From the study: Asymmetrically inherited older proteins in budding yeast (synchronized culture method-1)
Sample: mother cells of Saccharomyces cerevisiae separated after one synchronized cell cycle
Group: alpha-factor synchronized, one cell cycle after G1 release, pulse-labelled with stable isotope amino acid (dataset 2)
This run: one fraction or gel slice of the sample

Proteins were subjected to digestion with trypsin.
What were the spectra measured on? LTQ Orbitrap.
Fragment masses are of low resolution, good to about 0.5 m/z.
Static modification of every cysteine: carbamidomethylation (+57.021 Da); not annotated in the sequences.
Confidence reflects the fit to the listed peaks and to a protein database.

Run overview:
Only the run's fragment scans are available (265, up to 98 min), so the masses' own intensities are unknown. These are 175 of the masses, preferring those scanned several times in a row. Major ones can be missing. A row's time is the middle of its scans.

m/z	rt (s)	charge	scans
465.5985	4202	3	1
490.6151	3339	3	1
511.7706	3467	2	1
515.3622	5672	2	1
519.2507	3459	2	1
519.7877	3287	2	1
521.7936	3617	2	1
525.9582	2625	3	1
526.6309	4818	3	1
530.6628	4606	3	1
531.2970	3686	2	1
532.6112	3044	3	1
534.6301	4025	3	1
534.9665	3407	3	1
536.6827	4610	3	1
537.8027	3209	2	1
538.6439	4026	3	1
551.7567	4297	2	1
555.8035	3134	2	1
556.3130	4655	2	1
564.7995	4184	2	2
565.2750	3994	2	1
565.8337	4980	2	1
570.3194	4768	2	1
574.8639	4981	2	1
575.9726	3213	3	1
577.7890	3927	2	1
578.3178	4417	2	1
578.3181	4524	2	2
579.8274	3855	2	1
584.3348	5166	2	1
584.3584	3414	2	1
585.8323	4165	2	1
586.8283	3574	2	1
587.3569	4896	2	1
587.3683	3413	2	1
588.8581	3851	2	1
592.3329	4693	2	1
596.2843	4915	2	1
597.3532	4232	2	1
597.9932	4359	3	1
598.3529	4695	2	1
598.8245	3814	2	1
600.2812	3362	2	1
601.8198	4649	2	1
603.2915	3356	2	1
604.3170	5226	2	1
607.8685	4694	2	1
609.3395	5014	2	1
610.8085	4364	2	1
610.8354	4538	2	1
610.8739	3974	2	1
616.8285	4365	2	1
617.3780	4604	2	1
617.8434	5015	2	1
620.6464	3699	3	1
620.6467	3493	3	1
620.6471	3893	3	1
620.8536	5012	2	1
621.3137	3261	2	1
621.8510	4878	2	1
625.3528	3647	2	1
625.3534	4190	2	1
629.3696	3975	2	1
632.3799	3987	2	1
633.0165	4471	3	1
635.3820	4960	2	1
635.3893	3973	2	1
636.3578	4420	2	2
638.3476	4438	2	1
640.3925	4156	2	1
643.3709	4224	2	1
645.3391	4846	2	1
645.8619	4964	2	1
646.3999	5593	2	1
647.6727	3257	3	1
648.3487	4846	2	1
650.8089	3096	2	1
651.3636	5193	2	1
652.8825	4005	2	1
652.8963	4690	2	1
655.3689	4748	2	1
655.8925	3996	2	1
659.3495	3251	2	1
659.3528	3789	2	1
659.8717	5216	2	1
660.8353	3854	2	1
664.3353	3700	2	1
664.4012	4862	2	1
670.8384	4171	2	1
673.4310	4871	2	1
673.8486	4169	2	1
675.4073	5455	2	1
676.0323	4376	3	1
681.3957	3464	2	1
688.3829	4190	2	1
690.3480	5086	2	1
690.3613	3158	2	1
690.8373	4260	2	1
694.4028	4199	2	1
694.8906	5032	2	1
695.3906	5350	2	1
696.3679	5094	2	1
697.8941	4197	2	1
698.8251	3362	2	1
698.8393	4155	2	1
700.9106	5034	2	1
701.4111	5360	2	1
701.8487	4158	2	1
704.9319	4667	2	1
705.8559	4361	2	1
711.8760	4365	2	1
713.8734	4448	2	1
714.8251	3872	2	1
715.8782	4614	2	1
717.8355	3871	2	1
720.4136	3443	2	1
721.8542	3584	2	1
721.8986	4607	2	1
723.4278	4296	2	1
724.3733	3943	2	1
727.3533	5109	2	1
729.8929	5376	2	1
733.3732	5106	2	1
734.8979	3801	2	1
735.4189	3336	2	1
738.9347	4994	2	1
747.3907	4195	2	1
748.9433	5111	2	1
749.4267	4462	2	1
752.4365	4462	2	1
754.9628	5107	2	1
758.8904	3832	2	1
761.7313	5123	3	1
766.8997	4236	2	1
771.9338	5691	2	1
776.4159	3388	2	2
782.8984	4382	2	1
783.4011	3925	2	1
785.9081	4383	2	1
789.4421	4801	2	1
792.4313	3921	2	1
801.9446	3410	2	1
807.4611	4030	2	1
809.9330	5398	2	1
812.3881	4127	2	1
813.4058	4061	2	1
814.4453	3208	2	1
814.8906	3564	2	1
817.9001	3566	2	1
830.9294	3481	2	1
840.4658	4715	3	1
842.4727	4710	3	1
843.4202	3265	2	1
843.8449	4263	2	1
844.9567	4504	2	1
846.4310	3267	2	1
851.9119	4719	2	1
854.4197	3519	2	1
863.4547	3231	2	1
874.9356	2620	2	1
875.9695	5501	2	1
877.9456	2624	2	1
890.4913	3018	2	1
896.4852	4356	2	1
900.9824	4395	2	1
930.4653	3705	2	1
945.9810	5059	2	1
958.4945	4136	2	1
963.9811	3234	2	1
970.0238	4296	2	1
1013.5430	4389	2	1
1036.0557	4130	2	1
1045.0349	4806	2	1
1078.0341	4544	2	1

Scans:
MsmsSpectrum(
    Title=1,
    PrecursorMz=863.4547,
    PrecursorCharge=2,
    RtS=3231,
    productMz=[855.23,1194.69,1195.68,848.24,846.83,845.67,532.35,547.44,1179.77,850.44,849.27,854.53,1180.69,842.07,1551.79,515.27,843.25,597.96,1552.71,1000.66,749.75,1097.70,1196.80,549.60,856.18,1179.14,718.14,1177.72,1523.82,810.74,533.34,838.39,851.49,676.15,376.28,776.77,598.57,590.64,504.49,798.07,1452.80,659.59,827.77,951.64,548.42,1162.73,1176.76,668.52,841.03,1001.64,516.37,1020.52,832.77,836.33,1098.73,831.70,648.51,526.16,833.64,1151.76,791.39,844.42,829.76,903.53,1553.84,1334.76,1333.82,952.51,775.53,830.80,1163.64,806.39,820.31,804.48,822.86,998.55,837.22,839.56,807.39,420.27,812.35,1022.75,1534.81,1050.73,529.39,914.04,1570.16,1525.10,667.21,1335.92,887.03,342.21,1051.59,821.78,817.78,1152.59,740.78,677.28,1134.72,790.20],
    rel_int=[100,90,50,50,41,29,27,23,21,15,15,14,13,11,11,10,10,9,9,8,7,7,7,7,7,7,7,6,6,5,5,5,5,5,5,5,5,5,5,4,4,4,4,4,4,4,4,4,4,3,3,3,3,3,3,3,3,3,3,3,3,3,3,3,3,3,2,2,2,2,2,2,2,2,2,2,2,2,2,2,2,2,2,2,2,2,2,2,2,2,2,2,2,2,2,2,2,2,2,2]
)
Top hit: NNFRPPPQVESSVVR [99%]
Annotated peaks: 376.28 b3, 515.27 b4-NH3, 516.37 b4-NH3 isotope, 532.35 b4, 533.34 b4 isotope, 547.44 y5, 548.42 y5 isotope, 597.96 y11 2+, 775.53 y7, 854.53 parent-H2O 2+, 903.53 y8, 951.64 b8, 952.51 b8 isotope, 1000.66 y9, 1001.64 y9 isotope, 1050.73 b9, 1097.70 y10, 1098.73 y10 isotope, 1162.73 b10-NH3, 1163.64 b10-NH3 isotope, 1176.76 y11-H2O, 1177.72 y11-NH3, 1179.77 b10, 1180.69 b10 isotope, 1194.69 y11, 1195.68 y11 isotope, 1333.82 y12-NH3, 1334.76 y12-NH3 isotope, 1452.80 b13, 1534.81 b14-NH3, 1551.79 b14, 1552.71 b14 isotope

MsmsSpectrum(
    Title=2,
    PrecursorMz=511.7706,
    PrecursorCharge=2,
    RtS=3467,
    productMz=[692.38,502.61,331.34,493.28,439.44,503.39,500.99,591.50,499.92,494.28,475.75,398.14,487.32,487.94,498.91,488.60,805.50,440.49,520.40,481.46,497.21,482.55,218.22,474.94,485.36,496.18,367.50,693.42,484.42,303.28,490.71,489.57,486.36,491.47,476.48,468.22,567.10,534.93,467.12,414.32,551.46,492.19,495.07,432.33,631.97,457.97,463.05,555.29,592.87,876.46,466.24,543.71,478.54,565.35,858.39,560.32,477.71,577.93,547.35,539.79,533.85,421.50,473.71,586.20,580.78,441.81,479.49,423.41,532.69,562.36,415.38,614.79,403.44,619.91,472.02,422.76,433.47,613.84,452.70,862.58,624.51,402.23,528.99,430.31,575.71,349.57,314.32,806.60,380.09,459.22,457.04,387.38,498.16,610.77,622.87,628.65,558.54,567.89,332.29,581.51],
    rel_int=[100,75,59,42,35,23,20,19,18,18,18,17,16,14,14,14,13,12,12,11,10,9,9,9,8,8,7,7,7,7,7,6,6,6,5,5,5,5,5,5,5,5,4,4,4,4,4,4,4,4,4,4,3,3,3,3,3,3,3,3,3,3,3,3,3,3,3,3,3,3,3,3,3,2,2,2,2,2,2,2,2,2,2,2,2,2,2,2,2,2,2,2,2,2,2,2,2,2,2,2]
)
Top hit: CGITAPYLK [99%]
Annotated peaks: 218.22 b2, 303.28 a3, 331.34 b3, 414.32 b4-H2O, 423.41 y3, 432.33 b4, 485.36 b5-H2O, 502.61 parent-H2O 2+, 520.40 y4, 591.50 y5, 692.38 y6, 693.42 y6 isotope, 805.50 y7, 806.60 y7 isotope, 876.46 b8

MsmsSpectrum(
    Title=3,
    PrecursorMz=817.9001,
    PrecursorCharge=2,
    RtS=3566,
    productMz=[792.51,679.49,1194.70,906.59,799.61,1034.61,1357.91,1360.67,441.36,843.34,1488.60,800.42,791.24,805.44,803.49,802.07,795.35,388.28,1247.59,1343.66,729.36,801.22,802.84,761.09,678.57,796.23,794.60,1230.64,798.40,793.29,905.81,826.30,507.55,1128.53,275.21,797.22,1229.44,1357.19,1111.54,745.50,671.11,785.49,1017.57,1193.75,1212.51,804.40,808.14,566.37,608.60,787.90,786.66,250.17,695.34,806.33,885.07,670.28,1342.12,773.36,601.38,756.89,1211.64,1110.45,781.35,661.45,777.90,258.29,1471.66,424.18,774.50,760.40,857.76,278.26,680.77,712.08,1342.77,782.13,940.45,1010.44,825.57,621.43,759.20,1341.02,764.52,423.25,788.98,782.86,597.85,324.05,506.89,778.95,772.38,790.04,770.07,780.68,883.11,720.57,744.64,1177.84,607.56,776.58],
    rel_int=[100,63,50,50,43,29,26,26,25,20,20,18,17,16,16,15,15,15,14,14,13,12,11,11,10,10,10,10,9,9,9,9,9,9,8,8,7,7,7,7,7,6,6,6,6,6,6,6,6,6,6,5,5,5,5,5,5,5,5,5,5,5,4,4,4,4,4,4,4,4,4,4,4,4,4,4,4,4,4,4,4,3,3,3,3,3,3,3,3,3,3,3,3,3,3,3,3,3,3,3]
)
Top hit: NYYCQNPSTLIQK[Label:13C(6)] [99%]
Annotated peaks: 250.17 a2, 278.26 b2, 423.25 b3-H2O, 424.18 b3-NH3, 441.36 b3, 507.55 y4, 597.85 y10 2+, 601.38 b4, 608.60 y5, 678.57 y6-NH3, 679.49 y11 2+, 729.36 b5, 761.09 y12 2+, 792.51 y7, 826.30 b6-NH3, 843.34 b6, 906.59 y8, 940.45 b7, 1010.44 b8-NH3, 1017.57 y9-NH3, 1034.61 y9, 1110.45 b9-H2O, 1111.54 b9-NH3, 1128.53 b9, 1194.70 y10, 1357.91 y11

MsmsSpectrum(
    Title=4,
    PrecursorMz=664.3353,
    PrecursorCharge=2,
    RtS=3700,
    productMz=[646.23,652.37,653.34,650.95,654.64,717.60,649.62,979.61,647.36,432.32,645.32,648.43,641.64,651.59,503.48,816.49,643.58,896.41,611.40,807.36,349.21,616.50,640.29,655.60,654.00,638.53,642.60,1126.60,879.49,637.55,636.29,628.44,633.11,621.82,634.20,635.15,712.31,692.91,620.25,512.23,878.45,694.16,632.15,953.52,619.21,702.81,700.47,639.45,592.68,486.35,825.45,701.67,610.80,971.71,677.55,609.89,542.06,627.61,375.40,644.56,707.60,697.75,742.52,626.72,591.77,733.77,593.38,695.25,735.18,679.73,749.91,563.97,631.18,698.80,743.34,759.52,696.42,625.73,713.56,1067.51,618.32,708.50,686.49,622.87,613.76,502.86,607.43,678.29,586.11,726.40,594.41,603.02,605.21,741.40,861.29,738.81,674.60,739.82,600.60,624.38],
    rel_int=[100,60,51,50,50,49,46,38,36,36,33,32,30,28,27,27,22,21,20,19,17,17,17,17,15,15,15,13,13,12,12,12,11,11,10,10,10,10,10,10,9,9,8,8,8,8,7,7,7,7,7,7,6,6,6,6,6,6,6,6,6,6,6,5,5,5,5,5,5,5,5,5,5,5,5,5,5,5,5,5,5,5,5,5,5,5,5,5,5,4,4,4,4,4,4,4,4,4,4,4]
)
Top hit: NSFYVTIAGNNK [99%]
Annotated peaks: 349.21 b3, 375.40 y3, 432.32 y4, 486.35 y5-NH3, 503.48 y5, 512.23 b4, 593.38 b5-H2O, 611.40 b5, 616.50 y6, 700.47 y7-NH3, 712.31 b6, 717.60 y7, 807.36 b7-H2O, 816.49 y8, 825.45 b7, 878.45 b8-H2O, 879.49 b8-NH3, 896.41 b8, 953.52 b9, 979.61 y9, 1067.51 b10, 1126.60 y10

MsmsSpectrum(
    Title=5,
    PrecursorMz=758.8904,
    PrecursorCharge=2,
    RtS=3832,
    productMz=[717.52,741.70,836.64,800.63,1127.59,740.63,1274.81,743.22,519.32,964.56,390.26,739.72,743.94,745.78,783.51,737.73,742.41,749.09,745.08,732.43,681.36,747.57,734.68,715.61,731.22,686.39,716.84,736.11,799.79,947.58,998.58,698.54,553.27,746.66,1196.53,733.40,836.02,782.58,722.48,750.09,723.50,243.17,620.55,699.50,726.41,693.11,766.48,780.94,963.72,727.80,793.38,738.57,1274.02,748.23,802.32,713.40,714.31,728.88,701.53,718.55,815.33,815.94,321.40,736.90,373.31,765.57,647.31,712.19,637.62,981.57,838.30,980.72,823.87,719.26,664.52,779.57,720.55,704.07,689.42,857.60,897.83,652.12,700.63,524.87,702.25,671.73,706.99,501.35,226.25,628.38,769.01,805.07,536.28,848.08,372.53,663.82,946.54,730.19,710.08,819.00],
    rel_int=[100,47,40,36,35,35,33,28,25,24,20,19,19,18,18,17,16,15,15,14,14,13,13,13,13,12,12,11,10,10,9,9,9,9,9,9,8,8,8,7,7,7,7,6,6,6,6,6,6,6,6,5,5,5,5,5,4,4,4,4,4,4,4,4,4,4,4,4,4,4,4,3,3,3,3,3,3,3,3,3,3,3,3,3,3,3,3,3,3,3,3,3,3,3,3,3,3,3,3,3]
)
Top hit: NQFYQLPTPTSSK[Label:13C(6)] [99%]
Annotated peaks: 226.25 b2-NH3, 243.17 b2, 373.31 b3-NH3, 390.26 b3, 536.28 b4-NH3, 553.27 b4, 681.36 b5, 836.64 y8, 946.54 y9-H2O, 947.58 y9-NH3, 964.56 y9, 1127.59 y10, 1274.81 y11

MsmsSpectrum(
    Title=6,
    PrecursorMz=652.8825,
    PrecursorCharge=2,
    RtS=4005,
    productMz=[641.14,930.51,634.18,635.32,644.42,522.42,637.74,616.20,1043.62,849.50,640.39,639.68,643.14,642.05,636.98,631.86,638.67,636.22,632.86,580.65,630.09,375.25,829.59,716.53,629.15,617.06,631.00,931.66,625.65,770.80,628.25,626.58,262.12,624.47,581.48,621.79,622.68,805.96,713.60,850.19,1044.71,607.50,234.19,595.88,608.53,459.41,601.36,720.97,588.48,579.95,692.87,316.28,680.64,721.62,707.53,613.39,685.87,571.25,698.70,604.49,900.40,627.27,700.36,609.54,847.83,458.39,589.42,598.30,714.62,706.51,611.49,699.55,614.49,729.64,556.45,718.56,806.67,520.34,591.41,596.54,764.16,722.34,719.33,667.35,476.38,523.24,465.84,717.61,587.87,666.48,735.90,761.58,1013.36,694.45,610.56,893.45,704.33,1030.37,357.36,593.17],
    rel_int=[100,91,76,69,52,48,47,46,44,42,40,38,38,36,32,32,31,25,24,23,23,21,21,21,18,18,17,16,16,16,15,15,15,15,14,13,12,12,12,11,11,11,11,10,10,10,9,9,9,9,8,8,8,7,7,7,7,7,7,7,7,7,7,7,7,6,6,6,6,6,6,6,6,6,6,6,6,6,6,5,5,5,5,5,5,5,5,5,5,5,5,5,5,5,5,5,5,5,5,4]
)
Top hit: NFITIQEALKK [99%]
Annotated peaks: 234.19 a2, 262.12 b2, 357.36 b3-H2O, 375.25 b3, 458.39 b4-H2O, 459.41 y4, 476.38 b4, 522.42 y9 2+, 588.48 y5, 595.88 y10 2+, 700.36 b6-NH3, 716.53 y6, 829.59 y7, 900.40 b8-NH3, 930.51 y8, 931.66 y8 isotope, 1043.62 y9, 1044.71 y9 isotope

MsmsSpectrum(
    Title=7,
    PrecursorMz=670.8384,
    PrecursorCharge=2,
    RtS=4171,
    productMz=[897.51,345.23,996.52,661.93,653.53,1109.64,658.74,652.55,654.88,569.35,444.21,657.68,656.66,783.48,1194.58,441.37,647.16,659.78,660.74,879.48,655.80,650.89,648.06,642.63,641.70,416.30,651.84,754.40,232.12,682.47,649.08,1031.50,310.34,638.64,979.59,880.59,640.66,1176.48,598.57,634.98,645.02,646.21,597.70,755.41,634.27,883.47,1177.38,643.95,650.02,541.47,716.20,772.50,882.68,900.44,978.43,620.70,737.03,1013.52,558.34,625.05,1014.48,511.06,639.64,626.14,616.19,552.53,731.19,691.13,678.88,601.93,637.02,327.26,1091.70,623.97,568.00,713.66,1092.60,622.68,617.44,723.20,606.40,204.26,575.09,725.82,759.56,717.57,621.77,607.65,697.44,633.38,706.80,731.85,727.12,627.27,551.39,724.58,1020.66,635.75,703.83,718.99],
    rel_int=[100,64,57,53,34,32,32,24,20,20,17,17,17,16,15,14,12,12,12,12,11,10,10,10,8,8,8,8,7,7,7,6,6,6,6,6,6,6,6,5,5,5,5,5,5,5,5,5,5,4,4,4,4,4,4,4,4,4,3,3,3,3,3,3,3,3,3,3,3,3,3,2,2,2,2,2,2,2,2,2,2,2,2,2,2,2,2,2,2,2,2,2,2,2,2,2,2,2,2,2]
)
Top hit: CALVNTIQMYK [99%]
Annotated peaks: 232.12 b2, 310.34 y2, 327.26 b3-H2O, 345.23 b3, 416.30 a4, 441.37 y3, 444.21 b4, 558.34 b5, 569.35 y4, 661.93 parent-H2O 2+, 682.47 y5, 754.40 b7-H2O, 772.50 b7, 783.48 y6, 879.48 y7-H2O, 880.59 y7-H2O isotope, 883.47 b8-NH3, 897.51 y7, 900.44 b8, 979.59 y8-NH3, 996.52 y8, 1013.52 b9-H2O, 1031.50 b9, 1091.70 y9-H2O, 1109.64 y9, 1194.58 b10

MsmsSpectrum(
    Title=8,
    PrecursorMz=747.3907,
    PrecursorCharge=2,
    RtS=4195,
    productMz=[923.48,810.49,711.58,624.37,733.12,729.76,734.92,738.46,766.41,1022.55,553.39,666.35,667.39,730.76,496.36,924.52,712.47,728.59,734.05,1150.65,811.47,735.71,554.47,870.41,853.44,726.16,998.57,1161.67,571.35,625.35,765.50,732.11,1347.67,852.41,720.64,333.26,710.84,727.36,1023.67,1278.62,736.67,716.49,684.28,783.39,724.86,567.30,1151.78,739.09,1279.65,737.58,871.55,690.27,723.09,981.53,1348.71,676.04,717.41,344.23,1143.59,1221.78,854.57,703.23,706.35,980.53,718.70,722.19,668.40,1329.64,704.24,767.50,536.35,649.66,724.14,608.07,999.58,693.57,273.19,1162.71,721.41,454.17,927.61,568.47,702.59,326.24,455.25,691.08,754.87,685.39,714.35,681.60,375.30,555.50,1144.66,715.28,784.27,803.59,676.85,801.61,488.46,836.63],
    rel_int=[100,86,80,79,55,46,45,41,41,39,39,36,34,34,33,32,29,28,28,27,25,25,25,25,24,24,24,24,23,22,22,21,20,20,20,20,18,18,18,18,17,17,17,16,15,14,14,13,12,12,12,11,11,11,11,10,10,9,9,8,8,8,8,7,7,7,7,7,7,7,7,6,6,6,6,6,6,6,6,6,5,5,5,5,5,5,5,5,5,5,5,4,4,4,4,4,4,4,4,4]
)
Top hit: NTGAQVIVSGAYWK [99%]
Annotated peaks: 273.19 b3, 326.24 b4-H2O, 333.26 y2, 344.23 b4, 454.17 b5-H2O, 496.36 y3, 553.39 b6-H2O, 567.30 y4, 568.47 y4 isotope, 571.35 b6, 624.37 y5, 625.35 y5 isotope, 666.35 b7-H2O, 684.28 b7, 685.39 b7 isotope, 711.58 y6, 712.47 y6 isotope, 738.46 parent-H2O 2+, 765.50 b8-H2O, 766.41 b8-NH3, 767.50 b8-NH3 isotope, 783.39 b8, 784.27 b8 isotope, 810.49 y7, 811.47 y7 isotope, 852.41 b9-H2O, 853.44 b9-NH3, 854.57 b9-NH3 isotope, 870.41 b9, 871.55 b9 isotope, 923.48 y8, 924.52 y8 isotope, 927.61 b10, 980.53 b11-H2O, 981.53 b11-NH3, 998.57 b11, 999.58 b11 isotope, 1022.55 y9, 1023.67 y9 isotope, 1143.59 b12-H2O, 1150.65 y10, 1151.78 y10 isotope, 1161.67 b12, 1162.71 b12 isotope, 1221.78 y11, 1278.62 y12, 1279.65 y12 isotope, 1329.64 b13-H2O, 1347.67 b13, 1348.71 b13 isotope

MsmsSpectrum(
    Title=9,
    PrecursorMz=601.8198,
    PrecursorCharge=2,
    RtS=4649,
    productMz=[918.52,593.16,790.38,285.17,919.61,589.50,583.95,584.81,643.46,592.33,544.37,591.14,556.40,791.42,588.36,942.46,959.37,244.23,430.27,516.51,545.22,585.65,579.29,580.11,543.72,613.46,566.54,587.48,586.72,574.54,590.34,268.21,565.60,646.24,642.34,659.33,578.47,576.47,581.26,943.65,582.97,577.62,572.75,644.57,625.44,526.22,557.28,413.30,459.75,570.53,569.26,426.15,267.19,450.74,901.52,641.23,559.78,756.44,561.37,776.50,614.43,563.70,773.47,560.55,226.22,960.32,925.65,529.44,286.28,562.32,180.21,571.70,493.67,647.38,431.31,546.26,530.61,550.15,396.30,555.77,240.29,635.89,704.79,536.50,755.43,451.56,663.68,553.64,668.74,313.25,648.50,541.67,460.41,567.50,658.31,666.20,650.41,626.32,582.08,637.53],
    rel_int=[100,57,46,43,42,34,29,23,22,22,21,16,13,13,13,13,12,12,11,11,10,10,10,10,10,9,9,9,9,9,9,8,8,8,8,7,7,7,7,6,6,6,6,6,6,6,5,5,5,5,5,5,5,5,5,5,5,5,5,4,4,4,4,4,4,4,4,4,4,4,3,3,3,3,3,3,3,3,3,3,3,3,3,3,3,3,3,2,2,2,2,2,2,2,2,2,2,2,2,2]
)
Top hit: NGIQFVNWPK [99%]
Annotated peaks: 226.22 y2-H2O, 244.23 y2, 267.19 b3-H2O, 268.21 b3-NH3, 285.17 b3, 396.30 b4-NH3, 430.27 y3, 431.31 y3 isotope, 516.51 y8 2+, 544.37 y4, 545.22 y4 isotope, 593.16 parent-H2O 2+, 642.34 b6-NH3, 643.46 y5, 644.57 y5 isotope, 659.33 b6, 755.43 b7-H2O, 756.44 b7-NH3, 790.38 y6, 791.42 y6 isotope, 901.52 y7-NH3, 918.52 y7, 919.61 y7 isotope, 942.46 b8-NH3, 943.65 b8-NH3 isotope, 959.37 b8, 960.32 b8 isotope

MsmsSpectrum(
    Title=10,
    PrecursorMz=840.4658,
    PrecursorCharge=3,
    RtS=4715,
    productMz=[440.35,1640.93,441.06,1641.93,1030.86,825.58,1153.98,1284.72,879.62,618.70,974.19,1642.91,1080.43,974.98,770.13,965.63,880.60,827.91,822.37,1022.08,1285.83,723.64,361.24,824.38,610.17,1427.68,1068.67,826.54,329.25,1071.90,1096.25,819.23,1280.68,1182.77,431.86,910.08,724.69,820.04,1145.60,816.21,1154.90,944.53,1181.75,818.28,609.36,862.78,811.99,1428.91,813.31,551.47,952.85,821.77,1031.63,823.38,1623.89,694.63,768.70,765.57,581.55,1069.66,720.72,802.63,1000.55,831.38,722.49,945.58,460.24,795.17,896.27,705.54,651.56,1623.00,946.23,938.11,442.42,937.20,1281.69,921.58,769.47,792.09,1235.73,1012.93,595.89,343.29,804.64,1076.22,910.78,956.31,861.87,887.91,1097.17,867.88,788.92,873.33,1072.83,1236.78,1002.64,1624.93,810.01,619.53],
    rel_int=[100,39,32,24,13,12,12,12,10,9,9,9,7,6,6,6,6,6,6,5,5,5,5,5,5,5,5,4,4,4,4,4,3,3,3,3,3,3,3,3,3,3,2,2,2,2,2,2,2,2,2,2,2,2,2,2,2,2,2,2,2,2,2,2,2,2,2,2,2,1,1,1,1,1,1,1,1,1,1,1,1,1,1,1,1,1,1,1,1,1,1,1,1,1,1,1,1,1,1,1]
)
Top hit: NVFVIGATNRPDQIDPAILRPGR [99%]
Annotated peaks: 329.25 y3, 361.24 b3, 440.35 y8 2+, 618.70 y11 2+, 811.99 b15-H2O 2+, 879.62 y8, 880.60 y8 isotope, 910.08 y16 2+, 974.19 y18 2+, 1030.86 y19 2+, 1080.43 y20 2+, 1096.25 b20 2+, 1153.98 y21 2+, 1284.72 b12, 1285.83 b12 isotope, 1623.89 b15-NH3, 1624.93 b15-NH3 isotope, 1640.93 b15, 1641.93 b15 isotope

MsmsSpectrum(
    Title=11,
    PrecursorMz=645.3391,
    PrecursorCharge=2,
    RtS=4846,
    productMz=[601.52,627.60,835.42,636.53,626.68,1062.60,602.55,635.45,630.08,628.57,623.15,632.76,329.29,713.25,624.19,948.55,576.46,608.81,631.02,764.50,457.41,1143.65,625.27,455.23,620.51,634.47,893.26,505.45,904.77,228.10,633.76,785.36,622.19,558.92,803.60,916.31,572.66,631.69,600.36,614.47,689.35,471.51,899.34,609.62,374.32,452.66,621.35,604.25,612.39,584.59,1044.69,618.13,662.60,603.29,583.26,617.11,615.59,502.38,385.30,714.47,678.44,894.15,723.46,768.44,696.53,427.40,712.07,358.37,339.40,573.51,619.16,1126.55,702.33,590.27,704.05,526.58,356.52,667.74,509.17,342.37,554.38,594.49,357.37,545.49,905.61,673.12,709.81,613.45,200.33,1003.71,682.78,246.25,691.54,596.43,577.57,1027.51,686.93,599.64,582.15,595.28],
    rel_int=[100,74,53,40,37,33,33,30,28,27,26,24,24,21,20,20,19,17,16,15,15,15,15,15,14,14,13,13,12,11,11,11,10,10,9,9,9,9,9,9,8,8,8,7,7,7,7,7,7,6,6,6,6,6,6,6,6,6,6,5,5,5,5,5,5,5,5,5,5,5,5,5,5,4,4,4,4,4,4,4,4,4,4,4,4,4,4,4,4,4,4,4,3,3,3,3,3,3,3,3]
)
Top hit: NLNIAQMMQVK [99%]
Annotated peaks: 200.33 a2, 228.10 b2, 246.25 y2, 342.37 b3, 374.32 y3, 427.40 a4, 455.23 b4, 505.45 y4, 764.50 y6, 768.44 b7-NH3, 785.36 b7, 835.42 y7, 916.31 b8, 948.55 y8, 1027.51 b9-NH3, 1062.60 y9, 1126.55 b10-NH3, 1143.65 b10

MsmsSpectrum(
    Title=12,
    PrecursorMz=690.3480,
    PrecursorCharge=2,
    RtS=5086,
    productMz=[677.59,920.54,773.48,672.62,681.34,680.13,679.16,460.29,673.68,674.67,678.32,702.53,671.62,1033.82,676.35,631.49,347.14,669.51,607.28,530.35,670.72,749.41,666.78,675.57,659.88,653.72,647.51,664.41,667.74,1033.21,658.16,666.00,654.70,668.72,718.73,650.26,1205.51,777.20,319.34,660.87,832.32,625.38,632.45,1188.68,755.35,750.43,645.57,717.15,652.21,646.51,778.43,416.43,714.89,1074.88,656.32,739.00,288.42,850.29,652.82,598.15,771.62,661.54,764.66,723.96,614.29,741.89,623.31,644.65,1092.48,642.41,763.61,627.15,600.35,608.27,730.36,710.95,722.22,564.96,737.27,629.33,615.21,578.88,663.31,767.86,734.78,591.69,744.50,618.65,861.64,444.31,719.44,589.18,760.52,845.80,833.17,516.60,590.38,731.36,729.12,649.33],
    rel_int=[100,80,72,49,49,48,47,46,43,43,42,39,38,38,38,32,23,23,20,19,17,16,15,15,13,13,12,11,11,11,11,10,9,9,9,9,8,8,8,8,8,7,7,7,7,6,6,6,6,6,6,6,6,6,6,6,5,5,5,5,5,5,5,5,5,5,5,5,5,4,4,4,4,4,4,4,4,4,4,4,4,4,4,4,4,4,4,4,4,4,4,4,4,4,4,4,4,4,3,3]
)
Top hit: CWLFAATNQLR [99%]
Annotated peaks: 347.14 b2, 416.43 y3, 460.29 b3, 530.35 y4, 607.28 b4, 608.27 b4 isotope, 631.49 y5, 632.45 y5 isotope, 678.32 b5, 681.34 parent-H2O 2+, 702.53 y6, 749.41 b6, 750.43 b6 isotope, 773.48 y7, 920.54 y8, 1033.82 y9, 1092.48 b9, 1188.68 b10-NH3, 1205.51 b10

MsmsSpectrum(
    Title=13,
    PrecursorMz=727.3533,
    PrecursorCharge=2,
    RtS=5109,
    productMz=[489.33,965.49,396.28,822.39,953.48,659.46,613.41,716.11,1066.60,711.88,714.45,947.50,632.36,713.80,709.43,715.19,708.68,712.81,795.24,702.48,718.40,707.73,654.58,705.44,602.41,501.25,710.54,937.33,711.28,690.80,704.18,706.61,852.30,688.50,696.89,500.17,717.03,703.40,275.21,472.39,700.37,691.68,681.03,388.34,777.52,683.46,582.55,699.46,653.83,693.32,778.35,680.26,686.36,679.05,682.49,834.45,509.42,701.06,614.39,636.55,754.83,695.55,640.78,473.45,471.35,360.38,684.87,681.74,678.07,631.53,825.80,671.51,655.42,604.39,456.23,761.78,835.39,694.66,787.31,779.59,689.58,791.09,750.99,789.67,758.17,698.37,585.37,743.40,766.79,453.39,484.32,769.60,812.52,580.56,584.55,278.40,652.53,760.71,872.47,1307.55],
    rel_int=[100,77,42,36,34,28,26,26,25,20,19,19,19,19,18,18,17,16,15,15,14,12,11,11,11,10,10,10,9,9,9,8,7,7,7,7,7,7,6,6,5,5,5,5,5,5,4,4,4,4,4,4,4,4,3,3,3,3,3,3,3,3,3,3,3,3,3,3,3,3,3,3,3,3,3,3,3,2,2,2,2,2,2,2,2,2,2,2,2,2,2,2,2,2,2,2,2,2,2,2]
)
Top hit: CGGLLMYGIPNMK [99%]
Annotated peaks: 275.21 b3, 388.34 b4, 471.35 y4-H2O, 489.33 y4, 501.25 b5, 585.37 y5-NH3, 602.41 y5, 604.39 a6, 632.36 b6, 659.46 y6, 718.40 parent-H2O 2+, 822.39 y7, 834.45 b8-H2O, 947.50 b9-H2O, 953.48 y8, 965.49 b9, 1066.60 y9

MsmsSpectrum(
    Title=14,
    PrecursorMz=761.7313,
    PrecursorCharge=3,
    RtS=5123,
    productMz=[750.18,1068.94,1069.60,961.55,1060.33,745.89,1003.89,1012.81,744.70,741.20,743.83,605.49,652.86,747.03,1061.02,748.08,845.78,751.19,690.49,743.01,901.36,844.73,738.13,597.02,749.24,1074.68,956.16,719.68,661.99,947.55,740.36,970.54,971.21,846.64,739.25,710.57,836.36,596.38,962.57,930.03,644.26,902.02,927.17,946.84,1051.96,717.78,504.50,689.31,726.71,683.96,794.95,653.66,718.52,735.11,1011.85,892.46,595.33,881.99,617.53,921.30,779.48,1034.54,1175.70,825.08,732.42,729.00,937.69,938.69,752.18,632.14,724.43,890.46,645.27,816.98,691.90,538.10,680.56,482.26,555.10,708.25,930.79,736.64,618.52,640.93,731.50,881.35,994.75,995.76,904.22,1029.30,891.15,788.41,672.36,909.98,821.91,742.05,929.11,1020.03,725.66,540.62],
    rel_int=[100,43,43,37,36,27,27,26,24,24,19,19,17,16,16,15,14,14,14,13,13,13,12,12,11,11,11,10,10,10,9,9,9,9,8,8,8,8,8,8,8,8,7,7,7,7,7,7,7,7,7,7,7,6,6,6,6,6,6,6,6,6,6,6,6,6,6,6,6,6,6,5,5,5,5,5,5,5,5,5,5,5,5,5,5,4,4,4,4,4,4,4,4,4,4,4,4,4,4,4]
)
Top hit: IITHPNFNGNTLDNDIMLIK [99%]
Annotated peaks: 596.38 b11-H2O 2+, 605.49 b11 2+, 617.53 y5, 652.86 y17 3+ or b12-H2O 2+, 661.99 b12 2+, 710.57 b13-H2O 2+, 719.68 b13 2+, 732.42 y6, 956.16 b17 2+, 961.55 y8, 962.57 y8 isotope, 1012.81 b18 2+, 1060.33 b19-H2O 2+, 1068.94 b19 2+, 1074.68 y9, 1175.70 y10

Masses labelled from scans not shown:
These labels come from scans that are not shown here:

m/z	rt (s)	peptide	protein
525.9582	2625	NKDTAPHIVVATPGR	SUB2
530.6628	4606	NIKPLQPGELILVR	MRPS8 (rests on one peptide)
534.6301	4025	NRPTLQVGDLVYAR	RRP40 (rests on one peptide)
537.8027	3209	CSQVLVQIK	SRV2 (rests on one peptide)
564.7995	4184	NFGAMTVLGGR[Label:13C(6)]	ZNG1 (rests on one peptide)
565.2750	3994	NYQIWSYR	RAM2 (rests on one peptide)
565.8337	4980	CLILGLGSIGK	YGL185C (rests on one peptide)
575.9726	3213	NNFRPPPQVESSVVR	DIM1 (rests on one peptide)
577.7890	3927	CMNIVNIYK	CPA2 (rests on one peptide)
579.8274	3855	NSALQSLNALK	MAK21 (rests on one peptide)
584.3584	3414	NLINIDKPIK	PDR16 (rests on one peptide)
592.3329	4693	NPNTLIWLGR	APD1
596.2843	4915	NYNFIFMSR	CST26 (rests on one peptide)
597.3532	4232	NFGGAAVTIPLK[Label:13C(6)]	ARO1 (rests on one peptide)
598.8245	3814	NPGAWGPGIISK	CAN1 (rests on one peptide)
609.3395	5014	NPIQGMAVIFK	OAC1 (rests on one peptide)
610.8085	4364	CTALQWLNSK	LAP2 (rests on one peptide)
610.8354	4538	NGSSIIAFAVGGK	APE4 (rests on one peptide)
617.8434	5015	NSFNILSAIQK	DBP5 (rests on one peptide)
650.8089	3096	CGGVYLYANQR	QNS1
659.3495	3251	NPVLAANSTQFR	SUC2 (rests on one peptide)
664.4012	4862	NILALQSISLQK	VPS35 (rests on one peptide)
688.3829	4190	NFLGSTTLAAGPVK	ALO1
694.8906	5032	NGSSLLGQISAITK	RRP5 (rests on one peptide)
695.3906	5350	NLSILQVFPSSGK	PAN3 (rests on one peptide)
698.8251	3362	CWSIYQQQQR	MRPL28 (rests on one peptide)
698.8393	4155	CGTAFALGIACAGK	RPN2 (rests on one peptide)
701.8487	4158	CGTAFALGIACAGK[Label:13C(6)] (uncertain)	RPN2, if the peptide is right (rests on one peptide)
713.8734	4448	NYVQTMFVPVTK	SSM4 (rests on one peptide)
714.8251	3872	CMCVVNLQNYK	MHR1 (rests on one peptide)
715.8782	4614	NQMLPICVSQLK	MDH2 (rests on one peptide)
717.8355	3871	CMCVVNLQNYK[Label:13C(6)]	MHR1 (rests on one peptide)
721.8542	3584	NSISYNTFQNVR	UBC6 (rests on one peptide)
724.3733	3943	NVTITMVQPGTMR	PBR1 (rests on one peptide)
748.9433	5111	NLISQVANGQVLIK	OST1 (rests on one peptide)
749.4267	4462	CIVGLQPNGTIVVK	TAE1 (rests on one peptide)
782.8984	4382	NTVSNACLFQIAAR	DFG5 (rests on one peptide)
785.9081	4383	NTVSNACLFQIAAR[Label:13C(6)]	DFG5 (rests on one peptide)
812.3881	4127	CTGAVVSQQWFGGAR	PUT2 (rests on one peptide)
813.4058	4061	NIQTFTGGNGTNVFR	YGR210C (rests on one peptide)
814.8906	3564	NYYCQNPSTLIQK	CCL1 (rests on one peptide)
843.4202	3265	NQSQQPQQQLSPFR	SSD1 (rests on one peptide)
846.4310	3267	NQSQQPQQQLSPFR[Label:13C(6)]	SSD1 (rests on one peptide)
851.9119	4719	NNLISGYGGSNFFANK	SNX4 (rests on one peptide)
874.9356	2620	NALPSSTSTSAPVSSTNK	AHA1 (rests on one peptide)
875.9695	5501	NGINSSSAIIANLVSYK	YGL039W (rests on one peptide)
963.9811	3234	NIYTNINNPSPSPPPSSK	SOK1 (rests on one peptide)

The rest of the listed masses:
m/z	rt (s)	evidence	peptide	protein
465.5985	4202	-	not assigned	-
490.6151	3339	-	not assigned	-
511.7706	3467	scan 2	CGITAPYLK	APD1
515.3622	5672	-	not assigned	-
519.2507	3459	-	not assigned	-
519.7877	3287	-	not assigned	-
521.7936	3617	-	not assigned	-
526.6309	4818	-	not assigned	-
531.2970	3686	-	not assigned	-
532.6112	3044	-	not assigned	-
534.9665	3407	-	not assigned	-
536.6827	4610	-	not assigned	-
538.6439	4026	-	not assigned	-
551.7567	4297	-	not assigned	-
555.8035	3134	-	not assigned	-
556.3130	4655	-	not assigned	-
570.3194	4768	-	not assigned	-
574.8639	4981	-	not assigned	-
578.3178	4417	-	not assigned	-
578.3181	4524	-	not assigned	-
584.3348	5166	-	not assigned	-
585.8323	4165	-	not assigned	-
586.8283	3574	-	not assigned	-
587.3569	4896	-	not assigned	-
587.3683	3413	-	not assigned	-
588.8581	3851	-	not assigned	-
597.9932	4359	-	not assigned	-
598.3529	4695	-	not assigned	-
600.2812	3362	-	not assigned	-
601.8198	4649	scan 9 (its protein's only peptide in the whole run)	NGIQFVNWPK	SAC1 (rests on one peptide)
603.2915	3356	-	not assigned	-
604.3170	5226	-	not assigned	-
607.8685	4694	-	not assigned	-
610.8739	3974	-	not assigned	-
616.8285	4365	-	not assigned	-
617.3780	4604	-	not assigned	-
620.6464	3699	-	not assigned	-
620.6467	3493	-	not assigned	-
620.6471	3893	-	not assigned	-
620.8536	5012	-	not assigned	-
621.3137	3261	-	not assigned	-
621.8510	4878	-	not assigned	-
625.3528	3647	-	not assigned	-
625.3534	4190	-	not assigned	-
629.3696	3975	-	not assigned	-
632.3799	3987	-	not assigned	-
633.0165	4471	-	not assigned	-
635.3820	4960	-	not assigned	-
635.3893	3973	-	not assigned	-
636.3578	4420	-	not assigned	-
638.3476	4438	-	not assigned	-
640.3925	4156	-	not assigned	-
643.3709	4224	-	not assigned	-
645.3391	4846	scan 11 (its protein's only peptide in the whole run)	NLNIAQMMQVK	SWH1 (rests on one peptide)
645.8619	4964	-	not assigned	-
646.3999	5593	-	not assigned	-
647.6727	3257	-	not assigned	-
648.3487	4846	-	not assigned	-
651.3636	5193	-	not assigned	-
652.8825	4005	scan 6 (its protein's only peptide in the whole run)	NFITIQEALKK	YNL247W (rests on one peptide)
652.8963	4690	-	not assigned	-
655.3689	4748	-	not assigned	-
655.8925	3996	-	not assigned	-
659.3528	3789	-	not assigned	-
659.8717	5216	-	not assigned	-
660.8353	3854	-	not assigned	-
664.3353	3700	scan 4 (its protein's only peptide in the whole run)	NSFYVTIAGNNK	YIM1 (rests on one peptide)
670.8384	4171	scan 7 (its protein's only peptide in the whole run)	CALVNTIQMYK	SPF1 (rests on one peptide)
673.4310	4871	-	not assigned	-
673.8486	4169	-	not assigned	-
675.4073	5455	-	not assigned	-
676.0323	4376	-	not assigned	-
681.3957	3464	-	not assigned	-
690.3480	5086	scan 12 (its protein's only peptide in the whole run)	CWLFAATNQLR	LAP3 (rests on one peptide)
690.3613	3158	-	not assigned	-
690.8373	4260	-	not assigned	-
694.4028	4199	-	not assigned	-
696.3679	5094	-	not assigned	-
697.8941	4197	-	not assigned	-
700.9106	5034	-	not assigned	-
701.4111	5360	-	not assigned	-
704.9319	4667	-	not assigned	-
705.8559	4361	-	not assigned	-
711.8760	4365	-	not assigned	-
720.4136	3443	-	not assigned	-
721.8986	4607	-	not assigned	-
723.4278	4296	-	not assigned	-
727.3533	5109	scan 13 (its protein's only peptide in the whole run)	CGGLLMYGIPNMK	GLT1 (rests on one peptide)
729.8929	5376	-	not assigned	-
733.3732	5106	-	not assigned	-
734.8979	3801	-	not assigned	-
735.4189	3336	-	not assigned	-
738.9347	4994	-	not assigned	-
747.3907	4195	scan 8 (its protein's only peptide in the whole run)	NTGAQVIVSGAYWK	CHA1 (rests on one peptide)
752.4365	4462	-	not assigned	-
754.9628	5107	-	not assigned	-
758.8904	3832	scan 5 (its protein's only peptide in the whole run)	NQFYQLPTPTSSK[Label:13C(6)]	STE2 (rests on one peptide)
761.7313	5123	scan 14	IITHPNFNGNTLDNDIMLIK	Trypsin (P00761) of Sus scrofa, a contaminant
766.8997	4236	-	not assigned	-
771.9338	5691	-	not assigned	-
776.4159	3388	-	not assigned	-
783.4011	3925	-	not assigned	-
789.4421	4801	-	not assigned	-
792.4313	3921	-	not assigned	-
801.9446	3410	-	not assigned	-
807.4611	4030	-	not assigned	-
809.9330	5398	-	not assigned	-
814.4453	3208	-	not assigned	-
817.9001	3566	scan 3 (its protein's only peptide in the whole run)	NYYCQNPSTLIQK[Label:13C(6)]	CCL1 (rests on one peptide)
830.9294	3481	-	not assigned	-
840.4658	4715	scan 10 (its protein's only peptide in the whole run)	NVFVIGATNRPDQIDPAILRPGR	CDC48 (rests on one peptide)
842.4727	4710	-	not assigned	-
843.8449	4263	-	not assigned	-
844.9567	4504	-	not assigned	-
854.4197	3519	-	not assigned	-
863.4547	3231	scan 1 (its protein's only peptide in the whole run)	NNFRPPPQVESSVVR	DIM1 (rests on one peptide)
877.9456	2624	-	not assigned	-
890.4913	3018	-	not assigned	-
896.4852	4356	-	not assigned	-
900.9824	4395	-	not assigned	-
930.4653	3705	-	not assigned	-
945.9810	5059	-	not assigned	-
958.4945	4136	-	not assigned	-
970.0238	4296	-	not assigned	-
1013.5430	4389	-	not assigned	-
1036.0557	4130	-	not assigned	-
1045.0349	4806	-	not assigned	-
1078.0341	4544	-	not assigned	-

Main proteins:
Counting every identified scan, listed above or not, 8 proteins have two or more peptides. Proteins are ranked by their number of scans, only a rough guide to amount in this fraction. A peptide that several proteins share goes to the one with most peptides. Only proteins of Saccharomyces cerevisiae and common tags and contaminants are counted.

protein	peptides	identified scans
Fatty acid synthase subunit beta (FAS1, P07149)	4	4
Trypsin (P00761, Sus scrofa), a common contaminant	3	3
Pyruvate decarboxylase isozyme 1 (PDC1, P06169)	2	3
ATP-dependent RNA helicase SUB2 (SUB2, Q07478)	2	2
D-arabinono-1,4-lactone oxidase (ALO1, P54783)	2	2
Glyceraldehyde-3-phosphate dehydrogenase 3 (TDH3, P00359) (or a close relative)	2	2
Glutamine-dependent NAD(+) synthetase (QNS1, P38795)	2	2
Actin patches distal protein 1 (APD1, P38281)	2	2